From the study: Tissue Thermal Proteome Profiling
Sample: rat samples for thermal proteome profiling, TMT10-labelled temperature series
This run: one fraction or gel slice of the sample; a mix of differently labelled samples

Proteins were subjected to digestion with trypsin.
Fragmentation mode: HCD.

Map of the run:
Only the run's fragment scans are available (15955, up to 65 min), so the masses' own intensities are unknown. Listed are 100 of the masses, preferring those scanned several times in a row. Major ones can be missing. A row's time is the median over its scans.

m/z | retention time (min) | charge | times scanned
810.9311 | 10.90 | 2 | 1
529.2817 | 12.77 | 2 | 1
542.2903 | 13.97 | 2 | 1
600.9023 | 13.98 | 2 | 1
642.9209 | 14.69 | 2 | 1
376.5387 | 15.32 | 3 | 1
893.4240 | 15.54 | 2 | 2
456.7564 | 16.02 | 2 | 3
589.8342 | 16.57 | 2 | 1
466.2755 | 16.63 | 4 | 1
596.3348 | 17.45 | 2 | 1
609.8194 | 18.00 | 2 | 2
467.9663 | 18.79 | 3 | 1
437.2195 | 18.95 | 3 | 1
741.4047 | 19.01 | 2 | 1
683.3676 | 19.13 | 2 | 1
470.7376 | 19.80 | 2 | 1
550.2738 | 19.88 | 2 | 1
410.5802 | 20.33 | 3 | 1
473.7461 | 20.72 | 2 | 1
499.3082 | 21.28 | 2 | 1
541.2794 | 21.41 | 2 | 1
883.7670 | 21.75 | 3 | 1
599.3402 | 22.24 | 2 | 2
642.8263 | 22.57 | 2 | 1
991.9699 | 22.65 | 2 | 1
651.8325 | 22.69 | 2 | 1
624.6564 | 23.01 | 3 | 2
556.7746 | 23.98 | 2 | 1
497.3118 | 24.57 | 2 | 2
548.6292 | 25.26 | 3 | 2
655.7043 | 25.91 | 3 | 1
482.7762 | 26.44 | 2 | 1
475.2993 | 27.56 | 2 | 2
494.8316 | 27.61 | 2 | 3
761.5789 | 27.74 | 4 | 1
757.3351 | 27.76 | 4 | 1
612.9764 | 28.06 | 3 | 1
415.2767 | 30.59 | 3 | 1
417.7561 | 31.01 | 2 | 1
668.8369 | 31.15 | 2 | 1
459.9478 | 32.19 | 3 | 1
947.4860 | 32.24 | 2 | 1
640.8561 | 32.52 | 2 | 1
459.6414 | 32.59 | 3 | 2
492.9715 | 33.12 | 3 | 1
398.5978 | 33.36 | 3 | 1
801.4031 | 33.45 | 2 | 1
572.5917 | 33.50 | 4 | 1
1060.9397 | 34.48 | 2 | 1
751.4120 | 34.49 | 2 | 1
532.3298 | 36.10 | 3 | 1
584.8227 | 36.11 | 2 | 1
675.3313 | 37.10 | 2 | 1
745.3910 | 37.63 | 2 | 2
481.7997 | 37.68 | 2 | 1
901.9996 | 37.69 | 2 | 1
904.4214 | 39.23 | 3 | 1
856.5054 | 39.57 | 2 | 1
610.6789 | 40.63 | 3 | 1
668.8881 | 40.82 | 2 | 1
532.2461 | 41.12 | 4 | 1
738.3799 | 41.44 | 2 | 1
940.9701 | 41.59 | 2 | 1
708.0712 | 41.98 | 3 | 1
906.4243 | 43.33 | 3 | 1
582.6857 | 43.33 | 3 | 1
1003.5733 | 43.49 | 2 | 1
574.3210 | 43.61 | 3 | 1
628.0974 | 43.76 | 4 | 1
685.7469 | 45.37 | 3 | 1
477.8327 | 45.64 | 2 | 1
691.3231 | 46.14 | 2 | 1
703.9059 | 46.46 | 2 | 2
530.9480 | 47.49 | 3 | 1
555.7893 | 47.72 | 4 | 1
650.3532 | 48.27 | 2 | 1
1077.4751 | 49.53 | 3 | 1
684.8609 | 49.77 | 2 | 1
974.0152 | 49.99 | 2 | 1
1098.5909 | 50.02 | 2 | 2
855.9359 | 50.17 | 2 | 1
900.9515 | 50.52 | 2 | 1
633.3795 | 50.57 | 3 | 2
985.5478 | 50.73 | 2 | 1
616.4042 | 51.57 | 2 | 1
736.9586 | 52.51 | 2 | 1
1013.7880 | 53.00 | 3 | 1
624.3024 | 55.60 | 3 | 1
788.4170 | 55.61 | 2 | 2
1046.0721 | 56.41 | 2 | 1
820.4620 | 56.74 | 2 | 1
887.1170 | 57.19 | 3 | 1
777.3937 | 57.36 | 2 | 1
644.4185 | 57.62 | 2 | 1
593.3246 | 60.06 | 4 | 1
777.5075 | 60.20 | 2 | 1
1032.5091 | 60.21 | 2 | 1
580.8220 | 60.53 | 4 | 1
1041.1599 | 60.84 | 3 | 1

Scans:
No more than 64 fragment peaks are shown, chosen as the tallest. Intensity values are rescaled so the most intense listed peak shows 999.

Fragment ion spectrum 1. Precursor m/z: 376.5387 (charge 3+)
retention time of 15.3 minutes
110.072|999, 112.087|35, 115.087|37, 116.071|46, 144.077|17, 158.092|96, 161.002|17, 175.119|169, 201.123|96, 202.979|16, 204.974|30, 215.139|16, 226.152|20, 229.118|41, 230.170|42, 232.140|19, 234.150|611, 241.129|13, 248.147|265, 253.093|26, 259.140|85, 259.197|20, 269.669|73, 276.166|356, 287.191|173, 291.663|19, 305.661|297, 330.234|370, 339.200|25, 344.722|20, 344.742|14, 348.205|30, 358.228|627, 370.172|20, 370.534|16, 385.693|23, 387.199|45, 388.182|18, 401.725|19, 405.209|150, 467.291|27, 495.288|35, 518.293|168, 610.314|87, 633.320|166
Call: (+229.16)-GAHDIETR
Chance of being right: 0.99
Close rivals: none in contention
Interpreted peaks:
110.072: imm. H
112.087: imm. R-NH3
158.092: y1-NH3
175.119: y1
201.123: internal-DI-CO
229.118: internal-DI
230.170: cleaved tag
248.147: b3++
253.093: internal-HD
259.140: y2-NH3
259.197: a1
276.166: y2
287.191: b1
305.661: b4++
330.234: a2
358.228: b2
370.534: parent-H2O+++
385.693: y6++
387.199: y3-H2O
388.182: y3-NH3
405.209: y3
467.291: a3
495.288: b3
518.293: y4
610.314: b4
633.320: y5

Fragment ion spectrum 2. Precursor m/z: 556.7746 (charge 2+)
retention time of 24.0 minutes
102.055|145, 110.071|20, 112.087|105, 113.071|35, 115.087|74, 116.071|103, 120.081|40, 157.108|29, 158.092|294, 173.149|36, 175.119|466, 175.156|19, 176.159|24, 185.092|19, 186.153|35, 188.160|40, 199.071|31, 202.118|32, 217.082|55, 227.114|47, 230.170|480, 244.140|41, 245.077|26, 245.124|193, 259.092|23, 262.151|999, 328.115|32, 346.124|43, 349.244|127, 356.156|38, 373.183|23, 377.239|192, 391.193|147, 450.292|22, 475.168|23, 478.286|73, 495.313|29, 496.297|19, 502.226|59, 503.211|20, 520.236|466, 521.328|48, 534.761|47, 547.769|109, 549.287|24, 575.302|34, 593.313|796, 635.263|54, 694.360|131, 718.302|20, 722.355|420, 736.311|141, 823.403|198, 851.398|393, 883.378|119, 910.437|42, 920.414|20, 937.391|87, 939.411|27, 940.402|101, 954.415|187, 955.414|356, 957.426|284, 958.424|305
Call: (+229.16)-FTDEESR
Chance of being right: 0.99
Close rivals: none in contention
Interpreted peaks:
102.055: imm. E
112.087: imm. R-NH3
120.081: imm. F
157.108: y1-H2O
158.092: y1-NH3
175.119: y1
199.071: internal-TD-H2O
217.082: internal-TD
230.170: cleaved tag
244.140: y2-H2O
245.077: internal-DE
245.124: y2-NH3
259.092: internal-EE
262.151: y2
328.115: internal-TDE-H2O
346.124: internal-TDE
349.244: a1
373.183: y3-H2O
377.239: b1
391.193: y3
450.292: a2
475.168: internal-TDEE
478.286: b2
502.226: y4-H2O
503.211: y4-NH3
520.236: y4
547.769: parent-H2O++
575.302: b3-H2O
593.313: b3
635.263: y5
694.360: a4
718.302: y6-H2O
722.355: b4
736.311: y6
823.403: a5
851.398: b5
920.414: b6-H2O

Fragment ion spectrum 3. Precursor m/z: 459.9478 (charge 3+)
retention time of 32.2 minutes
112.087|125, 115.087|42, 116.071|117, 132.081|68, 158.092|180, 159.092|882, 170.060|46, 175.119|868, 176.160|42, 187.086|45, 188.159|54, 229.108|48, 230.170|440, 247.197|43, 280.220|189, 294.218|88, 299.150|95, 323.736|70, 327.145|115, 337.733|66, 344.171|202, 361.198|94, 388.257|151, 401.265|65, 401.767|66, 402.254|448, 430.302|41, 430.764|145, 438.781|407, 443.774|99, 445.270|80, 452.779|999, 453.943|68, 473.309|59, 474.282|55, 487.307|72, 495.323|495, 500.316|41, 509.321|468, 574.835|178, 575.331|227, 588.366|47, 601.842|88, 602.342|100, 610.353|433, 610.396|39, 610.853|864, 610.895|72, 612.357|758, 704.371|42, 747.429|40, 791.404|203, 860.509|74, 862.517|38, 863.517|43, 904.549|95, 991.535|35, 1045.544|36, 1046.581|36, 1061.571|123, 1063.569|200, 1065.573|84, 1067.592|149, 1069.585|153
Call: (+229.16)-K(+229.16)SETIWR
Chance of being right: 0.99
Close rivals: none in contention
Interpreted peaks:
112.087: imm. R-NH3
158.092: y1-NH3
159.092: imm. W
175.119: y1
230.170: cleaved tag
294.218: b1++
337.733: b2++
344.171: y2-NH3
361.198: y2
402.254: b3++
443.774: b4-H2O++
452.779: b4++
453.943: parent-H2O+++
474.282: y3
500.316: b5-H2O++
509.321: b5++
575.331: y4
704.371: y5
791.404: y6
904.549: b4

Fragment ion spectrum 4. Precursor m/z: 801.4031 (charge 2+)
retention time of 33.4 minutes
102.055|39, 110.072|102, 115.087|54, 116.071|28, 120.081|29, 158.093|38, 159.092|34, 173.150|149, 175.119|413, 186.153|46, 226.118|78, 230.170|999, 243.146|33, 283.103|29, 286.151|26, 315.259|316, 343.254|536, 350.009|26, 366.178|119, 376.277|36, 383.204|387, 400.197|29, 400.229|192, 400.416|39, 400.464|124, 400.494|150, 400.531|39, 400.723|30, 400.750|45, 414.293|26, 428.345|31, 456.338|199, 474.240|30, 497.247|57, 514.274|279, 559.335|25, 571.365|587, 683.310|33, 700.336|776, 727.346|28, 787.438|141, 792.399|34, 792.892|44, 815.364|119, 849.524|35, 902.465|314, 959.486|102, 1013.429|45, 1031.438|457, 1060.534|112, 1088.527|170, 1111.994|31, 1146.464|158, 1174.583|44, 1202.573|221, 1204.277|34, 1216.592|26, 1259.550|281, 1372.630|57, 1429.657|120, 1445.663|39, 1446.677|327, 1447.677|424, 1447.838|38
Call: (+229.16)-LLDSEDGENPQR
Chance of being right: 0.99
Close rivals: none in contention
Interpreted peaks:
102.055: imm. E
158.093: y1-NH3
175.119: y1
226.118: internal-PQ
230.170: cleaved tag
286.151: y2-NH3
315.259: a1
343.254: b1
383.204: y3-NH3
400.229: y3
428.345: a2
456.338: b2
497.247: y4-NH3
514.274: y4
571.365: b3
683.310: y6-NH3
700.336: y6
787.438: b5
792.399: parent-H2O++
792.892: parent-NH3++
815.364: y7
902.465: b6
959.486: b7
1013.429: y9-H2O
1031.438: y9
1060.534: a8
1088.527: b8
1146.464: y10
1174.583: a9
1202.573: b9
1259.550: y11

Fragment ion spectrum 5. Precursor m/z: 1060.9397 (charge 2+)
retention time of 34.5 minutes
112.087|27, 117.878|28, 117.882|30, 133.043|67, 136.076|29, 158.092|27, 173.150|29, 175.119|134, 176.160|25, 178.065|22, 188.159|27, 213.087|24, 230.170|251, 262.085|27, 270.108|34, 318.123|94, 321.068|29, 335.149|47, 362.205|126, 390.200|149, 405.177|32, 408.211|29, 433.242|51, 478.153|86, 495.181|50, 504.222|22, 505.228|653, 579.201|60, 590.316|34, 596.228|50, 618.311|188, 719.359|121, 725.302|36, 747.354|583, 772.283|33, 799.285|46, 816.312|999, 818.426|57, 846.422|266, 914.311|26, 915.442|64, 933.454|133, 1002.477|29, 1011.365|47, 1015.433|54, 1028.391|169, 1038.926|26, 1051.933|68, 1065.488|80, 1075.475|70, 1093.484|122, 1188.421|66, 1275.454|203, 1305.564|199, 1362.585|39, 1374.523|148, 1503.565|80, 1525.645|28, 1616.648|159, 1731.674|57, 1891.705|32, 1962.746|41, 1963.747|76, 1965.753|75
Call: (+229.16)-C(+57.02)DLEVSC(+57.02)PDGYTC(+57.02)C(+57.02)R
Chance of being right: 0.99
Close rivals: none in contention
Interpreted peaks:
112.087: imm. R-NH3
133.043: imm. C(cam)
136.076: imm. Y
158.092: y1-NH3
175.119: y1
213.087: internal-PD
230.170: cleaved tag
262.085: internal-TC(+57.02)
270.108: internal-PDG
318.123: y2-NH3
321.068: internal-C(+57.02)C(+57.02)
335.149: y2
362.205: a1
390.200: b1
478.153: y3-NH3
495.181: y3
505.228: b2
579.201: y4-NH3
590.316: a3
596.228: y4
618.311: b3
719.359: a4
747.354: b4
799.285: y6-NH3
816.312: y6
818.426: a5
846.422: b5
914.311: y7-NH3
915.442: b6-H2O
933.454: b6
1011.365: y8-NH3
1028.391: y8
1051.933: parent-H2O++
1065.488: a7
1075.475: b7-H2O
1093.484: b7
1188.421: y9
1275.454: y10
1305.564: b9
1362.585: b10
1374.523: y11
1503.565: y12
1525.645: b11
1616.648: y13
1731.674: y14

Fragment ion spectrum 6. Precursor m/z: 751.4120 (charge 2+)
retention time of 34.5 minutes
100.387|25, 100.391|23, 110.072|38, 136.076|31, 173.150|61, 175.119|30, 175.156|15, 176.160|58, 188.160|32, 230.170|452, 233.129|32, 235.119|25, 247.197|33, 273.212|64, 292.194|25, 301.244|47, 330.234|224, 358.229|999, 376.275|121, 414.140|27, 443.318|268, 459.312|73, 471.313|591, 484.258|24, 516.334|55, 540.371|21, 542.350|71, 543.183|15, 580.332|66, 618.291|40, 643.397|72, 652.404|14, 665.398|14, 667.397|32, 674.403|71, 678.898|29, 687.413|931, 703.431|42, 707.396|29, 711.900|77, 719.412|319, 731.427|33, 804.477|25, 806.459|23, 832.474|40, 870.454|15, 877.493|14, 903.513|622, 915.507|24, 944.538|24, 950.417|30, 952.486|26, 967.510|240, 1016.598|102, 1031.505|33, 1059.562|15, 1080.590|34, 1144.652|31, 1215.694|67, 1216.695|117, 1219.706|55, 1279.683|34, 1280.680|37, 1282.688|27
Call: (+229.16)-QIPYTM(+15.99)M(+15.99)K(+229.16)
Chance of being right: 0.98
Close rivals: none in contention
Interpreted peaks:
136.076: imm. Y
230.170: cleaved tag
330.234: a1
358.229: b1
376.275: y1
443.318: a2
459.312: y2-CH4SO
471.313: b2
540.371: a3
703.431: a4
707.396: y4-CH4SO
719.412: parent-CH4SO++
731.427: b4
804.477: a5
832.474: b5
870.454: y5-CH4SO
915.507: b6-CH4SO
967.510: y6-CH4SO
1031.505: y6
1080.590: y7-CH4SO

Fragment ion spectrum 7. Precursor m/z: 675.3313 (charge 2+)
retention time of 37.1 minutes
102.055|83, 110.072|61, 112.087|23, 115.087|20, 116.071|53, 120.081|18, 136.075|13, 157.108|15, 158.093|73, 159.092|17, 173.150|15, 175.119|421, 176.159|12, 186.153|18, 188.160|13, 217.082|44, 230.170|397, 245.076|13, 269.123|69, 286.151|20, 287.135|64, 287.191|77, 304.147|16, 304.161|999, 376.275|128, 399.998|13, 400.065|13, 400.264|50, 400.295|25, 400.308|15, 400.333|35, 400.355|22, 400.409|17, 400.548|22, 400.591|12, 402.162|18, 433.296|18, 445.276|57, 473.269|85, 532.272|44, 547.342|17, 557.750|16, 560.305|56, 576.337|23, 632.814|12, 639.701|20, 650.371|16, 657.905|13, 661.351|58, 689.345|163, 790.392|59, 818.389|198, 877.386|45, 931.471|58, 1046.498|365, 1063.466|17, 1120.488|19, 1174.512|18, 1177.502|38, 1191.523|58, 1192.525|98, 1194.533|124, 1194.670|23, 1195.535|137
Call: (+229.16)-GWSEELDER
Chance of being right: 0.99
Close rivals: none in contention
Interpreted peaks:
102.055: imm. E
112.087: imm. R-NH3
157.108: y1-H2O
158.093: y1-NH3
159.092: imm. W
175.119: y1
217.082: internal-SE
230.170: cleaved tag
245.076: internal-DE
286.151: y2-H2O
287.135: y2-NH3
287.191: b1
304.161: y2
402.162: y3-NH3
445.276: a2
473.269: b2
532.272: y4
560.305: b3
661.351: a4
689.345: b4
790.392: a5
818.389: b5
877.386: y7
931.471: b6
1046.498: b7
1063.466: y8

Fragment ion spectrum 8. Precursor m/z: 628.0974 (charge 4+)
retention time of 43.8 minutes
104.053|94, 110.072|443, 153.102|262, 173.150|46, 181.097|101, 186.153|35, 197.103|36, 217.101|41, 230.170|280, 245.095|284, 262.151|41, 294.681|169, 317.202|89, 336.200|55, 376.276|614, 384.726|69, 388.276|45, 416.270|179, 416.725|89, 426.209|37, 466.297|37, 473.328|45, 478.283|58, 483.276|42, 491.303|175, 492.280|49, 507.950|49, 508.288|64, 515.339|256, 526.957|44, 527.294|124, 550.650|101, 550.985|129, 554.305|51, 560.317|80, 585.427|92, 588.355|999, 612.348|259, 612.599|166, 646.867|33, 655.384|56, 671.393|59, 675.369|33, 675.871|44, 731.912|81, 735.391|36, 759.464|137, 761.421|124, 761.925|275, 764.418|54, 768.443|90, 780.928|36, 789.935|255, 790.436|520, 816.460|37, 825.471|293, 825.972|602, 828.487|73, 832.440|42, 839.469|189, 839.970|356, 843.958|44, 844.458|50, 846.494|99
Call: (+229.16)-SVVLMSHLGRPDGVPM(+15.99)PDK(+229.16)
Chance of being right: 0.99
Close rivals: none in contention
Interpreted peaks:
104.053: imm. M
110.072: imm. H
217.101: internal-PM(+15.99)-CO
230.170: cleaved tag
245.095: internal-PM(+15.99)
294.681: y3++
317.202: b1
376.276: y1
384.726: y5-CH4SO++
388.276: a2
416.270: b2
416.725: y5++
426.209: internal-GRPD
483.276: b7-H2O++
491.303: y2
492.280: b7++
507.950: b12+++
508.288: b12+++ iso1
515.339: b3
526.957: b13+++
588.355: y3
646.867: b10-NH3++
655.384: b10++
671.393: y4-CH4SO
735.391: y4
759.464: b5
761.421: b12++
768.443: y5-CH4SO
780.928: b13-H2O++
789.935: b13++
828.487: b6-H2O
832.440: y5
839.469: b14++
839.970: b14++ iso1
846.494: b6

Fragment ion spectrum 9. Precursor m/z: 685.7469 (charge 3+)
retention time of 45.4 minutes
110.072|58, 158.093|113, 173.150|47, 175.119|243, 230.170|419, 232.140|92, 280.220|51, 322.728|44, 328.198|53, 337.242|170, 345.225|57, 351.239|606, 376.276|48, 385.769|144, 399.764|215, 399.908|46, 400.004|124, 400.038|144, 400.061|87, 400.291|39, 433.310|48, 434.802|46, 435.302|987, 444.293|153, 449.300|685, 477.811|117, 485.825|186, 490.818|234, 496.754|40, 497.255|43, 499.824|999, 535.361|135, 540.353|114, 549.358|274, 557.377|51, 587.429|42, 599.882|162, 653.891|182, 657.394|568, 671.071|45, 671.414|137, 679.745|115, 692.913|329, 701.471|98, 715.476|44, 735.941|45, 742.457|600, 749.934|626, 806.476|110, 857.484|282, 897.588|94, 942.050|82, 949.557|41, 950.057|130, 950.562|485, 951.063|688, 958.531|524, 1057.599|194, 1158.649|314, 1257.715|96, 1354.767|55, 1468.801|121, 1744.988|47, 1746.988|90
Call: (+229.16)-K(+229.16)GGPVTVTDANLVLGR
Chance of being right: 0.99
Close rivals: none in contention
Interpreted peaks:
158.093: y1-NH3
175.119: y1
230.170: cleaved tag
232.140: y2
322.728: b2++
328.198: y3-NH3
345.225: y3
351.239: b3++
399.764: b4++
444.293: y4
449.300: b5++
490.818: b6-H2O++
499.824: b6++
540.353: y5-NH3
549.358: b7++
557.377: y5
587.429: b1
599.882: b8++
657.394: b9++
671.414: y6
679.745: parent-H2O+++
692.913: b10++
701.471: b3
742.457: y7
749.934: b11++
806.476: b12++
857.484: y8
897.588: b5
958.531: y9
1057.599: y10
1158.649: y11
1257.715: y12
1354.767: y13
1468.801: y15

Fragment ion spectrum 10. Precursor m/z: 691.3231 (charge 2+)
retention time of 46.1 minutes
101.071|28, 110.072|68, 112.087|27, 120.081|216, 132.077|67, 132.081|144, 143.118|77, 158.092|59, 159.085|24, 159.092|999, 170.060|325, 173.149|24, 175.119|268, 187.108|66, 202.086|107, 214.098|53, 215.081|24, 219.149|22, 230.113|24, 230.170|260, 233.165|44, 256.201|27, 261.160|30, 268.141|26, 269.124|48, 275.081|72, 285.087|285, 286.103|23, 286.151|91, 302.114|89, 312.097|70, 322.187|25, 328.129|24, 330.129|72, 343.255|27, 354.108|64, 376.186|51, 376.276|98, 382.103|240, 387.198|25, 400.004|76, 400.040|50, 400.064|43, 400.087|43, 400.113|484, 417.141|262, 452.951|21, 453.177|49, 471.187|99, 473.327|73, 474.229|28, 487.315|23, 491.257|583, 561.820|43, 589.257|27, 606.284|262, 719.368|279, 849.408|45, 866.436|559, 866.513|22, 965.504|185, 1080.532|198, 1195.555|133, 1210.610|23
Call: WDDVFLDSTQR
Chance of being right: 0.99
Close rivals: none in contention
Interpreted peaks:
101.071: imm. Q
112.087: imm. R-NH3
120.081: imm. F
158.092: y1-NH3
159.092: imm. W
175.119: y1
230.113: internal-TQ
233.165: internal-FL-CO
261.160: internal-FL
286.151: y2-NH3
302.114: b2
330.129: internal-DDV
376.186: internal-FLD
387.198: y3-NH3
417.141: b3
474.229: y4-NH3
491.257: y4
589.257: y5-NH3
606.284: y5
719.368: y6
849.408: y7-NH3
866.436: y7
965.504: y8
1080.532: y9
1195.555: y10

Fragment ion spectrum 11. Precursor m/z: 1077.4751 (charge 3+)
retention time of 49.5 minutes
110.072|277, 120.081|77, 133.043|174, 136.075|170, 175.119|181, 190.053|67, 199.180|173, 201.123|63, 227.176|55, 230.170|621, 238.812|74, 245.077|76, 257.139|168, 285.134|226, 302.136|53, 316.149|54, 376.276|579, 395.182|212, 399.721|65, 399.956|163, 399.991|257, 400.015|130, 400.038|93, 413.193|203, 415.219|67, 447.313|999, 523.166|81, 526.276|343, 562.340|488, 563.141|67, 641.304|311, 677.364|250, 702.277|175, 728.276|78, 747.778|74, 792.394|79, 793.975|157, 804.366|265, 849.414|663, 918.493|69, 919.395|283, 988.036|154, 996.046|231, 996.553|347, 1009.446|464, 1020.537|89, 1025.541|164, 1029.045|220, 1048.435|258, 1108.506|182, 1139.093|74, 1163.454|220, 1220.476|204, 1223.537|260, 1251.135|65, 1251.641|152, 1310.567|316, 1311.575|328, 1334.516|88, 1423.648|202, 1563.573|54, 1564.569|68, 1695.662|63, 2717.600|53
Call: HFQIDYDEDGNC(+57.02)SLIISDVC(+57.02)GDDDAK(+229.16)
Chance of being right: 0.99
Close rivals: none in contention
Interpreted peaks:
110.072: imm. H
120.081: imm. F
133.043: imm. C(cam)
136.075: imm. Y
199.180: internal-LI-CO
201.123: internal-SL
227.176: internal-LI
230.170: cleaved tag
245.077: internal-DE
257.139: a2
285.134: b2
302.136: internal-SDV
316.149: internal-ISD
376.276: y1
395.182: b3-H2O
413.193: b3
415.219: internal-ISDV
447.313: y2
523.166: internal-DYDE
526.276: b4
562.340: y3
641.304: b5
677.364: y4
747.778: b12++
792.394: y5
804.366: b6
849.414: y6
919.395: b7
1009.446: y7
1048.435: b8
1108.506: y8
1163.454: b9
1220.476: b10
1223.537: y9
1310.567: y10
1311.575: y10 iso1
1334.516: b11
1423.648: y11
1563.573: b13-H2O
1564.569: b13-NH3

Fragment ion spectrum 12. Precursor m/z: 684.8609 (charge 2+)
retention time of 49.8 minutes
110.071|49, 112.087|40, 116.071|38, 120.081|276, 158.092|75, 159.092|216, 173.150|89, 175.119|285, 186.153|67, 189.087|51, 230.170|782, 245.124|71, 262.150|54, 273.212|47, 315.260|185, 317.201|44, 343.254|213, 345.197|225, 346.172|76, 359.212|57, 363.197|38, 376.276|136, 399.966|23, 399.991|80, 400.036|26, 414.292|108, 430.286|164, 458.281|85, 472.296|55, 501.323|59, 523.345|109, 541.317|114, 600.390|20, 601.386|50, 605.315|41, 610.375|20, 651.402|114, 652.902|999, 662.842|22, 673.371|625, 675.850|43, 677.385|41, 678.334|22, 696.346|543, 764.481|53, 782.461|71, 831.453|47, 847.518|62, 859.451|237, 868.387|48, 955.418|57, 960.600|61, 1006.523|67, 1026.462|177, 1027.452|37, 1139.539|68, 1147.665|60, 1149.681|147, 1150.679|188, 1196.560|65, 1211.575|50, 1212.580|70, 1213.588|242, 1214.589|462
Call: (+229.16)-LASGDWFTSR
Chance of being right: 0.99
Close rivals: none in contention
Interpreted peaks:
112.087: imm. R-NH3
120.081: imm. F
158.092: y1-NH3
159.092: imm. W
175.119: y1
230.170: cleaved tag
245.124: y2-NH3
262.150: y2
315.260: a1
343.254: b1
346.172: y3-NH3
363.197: y3
414.292: b2
501.323: b3
673.371: b5
675.850: parent-H2O++
678.334: y5-H2O
696.346: y5
831.453: a6
859.451: b6
868.387: y7
955.418: y8
1006.523: b7
1026.462: y9

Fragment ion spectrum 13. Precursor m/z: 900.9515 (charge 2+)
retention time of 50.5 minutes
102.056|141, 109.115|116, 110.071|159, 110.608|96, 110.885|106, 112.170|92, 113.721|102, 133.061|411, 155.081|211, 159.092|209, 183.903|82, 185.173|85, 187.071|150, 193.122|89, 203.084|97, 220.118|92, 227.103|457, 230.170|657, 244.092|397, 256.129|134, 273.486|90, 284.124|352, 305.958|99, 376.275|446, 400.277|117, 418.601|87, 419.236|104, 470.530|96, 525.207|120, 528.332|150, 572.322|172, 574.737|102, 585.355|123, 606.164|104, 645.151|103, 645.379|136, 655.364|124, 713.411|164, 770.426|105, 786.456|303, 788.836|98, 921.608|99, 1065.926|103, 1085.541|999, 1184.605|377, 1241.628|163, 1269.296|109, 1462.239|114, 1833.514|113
Call: (+229.16)-VAQGQGEGEVGPEMAL
Chance of being right: 0.99
Close rivals: none in contention
Interpreted peaks:
102.056: imm. E
230.170: cleaved tag
244.092: internal-GEG
284.124: internal-GPE
400.277: b2
528.332: b3
585.355: b4
713.411: b5
770.426: b6
1085.541: b9
1184.605: b10
1241.628: b11

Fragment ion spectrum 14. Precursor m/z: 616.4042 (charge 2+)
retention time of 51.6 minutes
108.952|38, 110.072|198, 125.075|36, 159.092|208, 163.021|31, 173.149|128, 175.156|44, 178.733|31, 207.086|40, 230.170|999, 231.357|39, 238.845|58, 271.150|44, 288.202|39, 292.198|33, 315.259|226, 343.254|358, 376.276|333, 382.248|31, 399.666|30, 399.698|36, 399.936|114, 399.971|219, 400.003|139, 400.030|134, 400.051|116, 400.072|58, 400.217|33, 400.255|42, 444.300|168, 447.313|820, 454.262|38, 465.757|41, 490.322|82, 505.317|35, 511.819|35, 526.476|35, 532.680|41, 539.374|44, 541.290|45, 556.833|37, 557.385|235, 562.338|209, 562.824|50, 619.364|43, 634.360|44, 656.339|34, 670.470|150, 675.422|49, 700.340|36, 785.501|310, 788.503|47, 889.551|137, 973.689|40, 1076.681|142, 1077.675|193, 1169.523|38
Call: (+229.16)-ITLEVAK(+229.16)
Chance of being right: 0.95
Close rivals: none in contention
Interpreted peaks:
230.170: cleaved tag
315.259: a1
343.254: b1
376.276: y1
444.300: b2
447.313: y2
539.374: b3-H2O
557.385: b3
675.422: y4
785.501: b5
788.503: y5
889.551: y6

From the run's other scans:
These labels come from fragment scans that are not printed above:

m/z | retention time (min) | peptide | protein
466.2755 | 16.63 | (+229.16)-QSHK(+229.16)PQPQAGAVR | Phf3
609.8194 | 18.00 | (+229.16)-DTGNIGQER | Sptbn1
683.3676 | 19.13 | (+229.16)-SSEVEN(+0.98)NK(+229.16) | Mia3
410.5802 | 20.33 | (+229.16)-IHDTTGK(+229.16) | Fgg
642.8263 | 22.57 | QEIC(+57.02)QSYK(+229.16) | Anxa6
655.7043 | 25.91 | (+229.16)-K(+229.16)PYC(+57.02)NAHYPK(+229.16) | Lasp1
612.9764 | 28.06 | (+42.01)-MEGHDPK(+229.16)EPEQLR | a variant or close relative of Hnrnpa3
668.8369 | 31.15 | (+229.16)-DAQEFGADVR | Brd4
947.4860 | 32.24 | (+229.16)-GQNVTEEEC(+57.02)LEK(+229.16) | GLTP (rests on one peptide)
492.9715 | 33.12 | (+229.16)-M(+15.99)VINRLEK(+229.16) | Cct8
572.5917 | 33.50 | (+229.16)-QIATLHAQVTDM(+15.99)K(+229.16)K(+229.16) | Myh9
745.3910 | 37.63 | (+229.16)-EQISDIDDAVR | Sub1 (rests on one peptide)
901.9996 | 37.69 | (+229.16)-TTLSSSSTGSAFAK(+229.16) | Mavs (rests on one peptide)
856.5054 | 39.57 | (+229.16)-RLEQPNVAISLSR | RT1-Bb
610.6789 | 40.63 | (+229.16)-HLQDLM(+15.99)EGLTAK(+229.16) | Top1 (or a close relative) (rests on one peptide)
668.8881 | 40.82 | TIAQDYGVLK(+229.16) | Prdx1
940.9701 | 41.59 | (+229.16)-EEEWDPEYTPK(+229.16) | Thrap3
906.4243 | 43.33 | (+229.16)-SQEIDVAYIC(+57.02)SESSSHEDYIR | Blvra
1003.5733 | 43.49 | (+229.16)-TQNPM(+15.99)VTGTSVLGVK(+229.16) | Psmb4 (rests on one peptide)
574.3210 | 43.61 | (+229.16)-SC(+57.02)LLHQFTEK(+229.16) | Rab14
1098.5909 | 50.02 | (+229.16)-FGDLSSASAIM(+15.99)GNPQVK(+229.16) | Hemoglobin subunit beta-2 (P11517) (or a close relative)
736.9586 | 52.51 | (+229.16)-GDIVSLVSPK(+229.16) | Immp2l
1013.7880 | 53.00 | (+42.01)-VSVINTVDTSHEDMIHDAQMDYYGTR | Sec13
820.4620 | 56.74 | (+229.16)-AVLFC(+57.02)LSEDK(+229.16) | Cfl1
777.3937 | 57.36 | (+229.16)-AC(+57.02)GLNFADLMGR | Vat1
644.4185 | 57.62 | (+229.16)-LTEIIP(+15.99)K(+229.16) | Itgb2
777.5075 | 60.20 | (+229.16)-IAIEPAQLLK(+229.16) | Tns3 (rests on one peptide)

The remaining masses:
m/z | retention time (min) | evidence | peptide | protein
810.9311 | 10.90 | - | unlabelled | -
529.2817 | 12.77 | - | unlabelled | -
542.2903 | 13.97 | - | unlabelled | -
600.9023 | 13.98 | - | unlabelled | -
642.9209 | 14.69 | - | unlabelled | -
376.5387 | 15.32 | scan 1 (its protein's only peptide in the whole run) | (+229.16)-GAHDIETR | Pxdc1 (rests on one peptide)
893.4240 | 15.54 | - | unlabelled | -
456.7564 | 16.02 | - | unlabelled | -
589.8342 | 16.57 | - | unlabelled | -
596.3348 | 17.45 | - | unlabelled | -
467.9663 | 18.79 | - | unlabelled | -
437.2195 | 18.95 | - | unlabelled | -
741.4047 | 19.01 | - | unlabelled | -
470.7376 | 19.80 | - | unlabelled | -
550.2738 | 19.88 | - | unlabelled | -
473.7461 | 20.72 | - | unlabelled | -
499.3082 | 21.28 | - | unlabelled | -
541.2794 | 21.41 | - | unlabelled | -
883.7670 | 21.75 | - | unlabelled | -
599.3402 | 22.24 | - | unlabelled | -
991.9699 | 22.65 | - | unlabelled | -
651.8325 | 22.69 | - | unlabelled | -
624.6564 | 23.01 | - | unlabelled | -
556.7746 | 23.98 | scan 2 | (+229.16)-FTDEESR | Bclaf1
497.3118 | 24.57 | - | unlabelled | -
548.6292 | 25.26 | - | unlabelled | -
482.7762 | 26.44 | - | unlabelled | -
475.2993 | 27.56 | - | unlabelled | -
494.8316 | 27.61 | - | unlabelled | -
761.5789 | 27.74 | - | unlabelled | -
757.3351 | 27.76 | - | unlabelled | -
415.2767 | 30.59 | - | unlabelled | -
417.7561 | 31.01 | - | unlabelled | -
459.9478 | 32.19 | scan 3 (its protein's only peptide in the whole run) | (+229.16)-K(+229.16)SETIWR | RT1-Da (rests on one peptide)
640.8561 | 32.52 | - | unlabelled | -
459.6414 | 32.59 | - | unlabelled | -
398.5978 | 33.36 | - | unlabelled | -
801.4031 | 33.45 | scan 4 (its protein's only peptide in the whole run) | (+229.16)-LLDSEDGENPQR | Med12 (rests on one peptide)
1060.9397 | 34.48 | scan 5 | (+229.16)-C(+57.02)DLEVSC(+57.02)PDGYTC(+57.02)C(+57.02)R | Grn
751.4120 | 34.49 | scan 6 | (+229.16)-QIPYTM(+15.99)M(+15.99)K(+229.16) | Slc25a3
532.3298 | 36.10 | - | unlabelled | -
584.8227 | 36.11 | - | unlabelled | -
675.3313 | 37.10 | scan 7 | (+229.16)-GWSEELDER | Arhgap12
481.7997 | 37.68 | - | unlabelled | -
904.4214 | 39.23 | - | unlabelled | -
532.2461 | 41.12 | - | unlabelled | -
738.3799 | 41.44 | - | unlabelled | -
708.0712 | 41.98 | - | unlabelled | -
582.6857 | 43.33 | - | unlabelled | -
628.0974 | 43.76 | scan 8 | (+229.16)-SVVLMSHLGRPDGVPM(+15.99)PDK(+229.16) | Pgk1
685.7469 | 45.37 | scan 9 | (+229.16)-K(+229.16)GGPVTVTDANLVLGR | Oplah
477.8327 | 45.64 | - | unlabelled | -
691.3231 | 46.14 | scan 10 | WDDVFLDSTQR | Rpap3
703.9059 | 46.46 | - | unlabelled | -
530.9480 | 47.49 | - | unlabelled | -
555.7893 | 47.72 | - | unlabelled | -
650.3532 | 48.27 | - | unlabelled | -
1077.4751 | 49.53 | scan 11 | HFQIDYDEDGNC(+57.02)SLIISDVC(+57.02)GDDDAK(+229.16) | Mylk
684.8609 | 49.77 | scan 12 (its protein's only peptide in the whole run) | (+229.16)-LASGDWFTSR | Ppp2r1b (rests on one peptide)
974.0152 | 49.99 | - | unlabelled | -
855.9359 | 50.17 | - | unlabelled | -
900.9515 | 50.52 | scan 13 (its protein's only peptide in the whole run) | (+229.16)-VAQGQGEGEVGPEMAL | Ndufb7 (rests on one peptide)
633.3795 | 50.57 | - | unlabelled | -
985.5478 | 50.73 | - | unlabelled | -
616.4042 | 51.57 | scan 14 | (+229.16)-ITLEVAK(+229.16) | Atp6v1a
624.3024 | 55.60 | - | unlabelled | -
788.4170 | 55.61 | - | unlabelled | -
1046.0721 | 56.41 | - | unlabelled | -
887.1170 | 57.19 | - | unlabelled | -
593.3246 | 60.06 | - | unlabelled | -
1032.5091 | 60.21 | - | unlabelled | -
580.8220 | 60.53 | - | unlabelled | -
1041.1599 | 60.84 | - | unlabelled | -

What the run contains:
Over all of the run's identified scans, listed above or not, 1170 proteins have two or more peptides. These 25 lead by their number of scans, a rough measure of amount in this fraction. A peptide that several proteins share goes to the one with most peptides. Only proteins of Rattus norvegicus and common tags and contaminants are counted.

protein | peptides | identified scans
Albumin (Alb, P02770) | 31 | 46
Actin, cytoplasmic 2 (Actg1, P63259) | 14 | 36
Talin 1 (Tln1, G3V852) | 27 | 33
Filamin A (Flna, A0A8I5ZV49) | 23 | 30
Serotransferrin (Tf, P12346) | 15 | 26
Alpha-1-inhibitor 3 (A1i3, P14046) | 17 | 25
Alpha-actinin-4 (Actn4, Q9QXQ0) | 17 | 25
Hemoglobin subunit beta-1 (Hbb, P02091) | 14 | 24
Lymphocyte cytosolic protein 1 (Lcp1, A0A8I6G984) | 18 | 22
Vinculin (Vcl, P85972) | 16 | 22
Moesin (Msn, O35763) | 16 | 19
Heat shock cognate 71 kDa protein (Hspa8, P63018) | 15 | 19
Heat shock protein HSP 90-alpha (Hsp90aa1, P82995) | 11 | 18
Complement C3 (C3, P01026) | 16 | 17
Transketolase (Tkt, P50137) | 11 | 17
Profilin-1 (Pfn1, P62963) | 6 | 16
Hemoglobin subunit alpha-1/2 (Hba1, P01946) | 11 | 15
Protein disulfide-isomerase (P4hb, P04785) | 10 | 15
Cytoplasmic dynein 1 heavy chain 1 (Dync1h1, P38650) | 13 | 14
Peroxiredoxin-1 (Prdx1, Q63716) | 10 | 14
Sodium/potassium-transporting ATPase subunit alpha-1 (Atp1a1, P06685) | 12 | 13
Alpha-actinin-1 (Actn1, Q9Z1P2) | 10 | 13
Thrombospondin-1 (Thbs1, A0A0G2JV24) | 10 | 13
RT1 class I histocompatibility antigen, AA alpha chain (P16391) | 9 | 13
Tubulin alpha-1A chain (Tuba1a, P68370) (or a close relative) | 6 | 13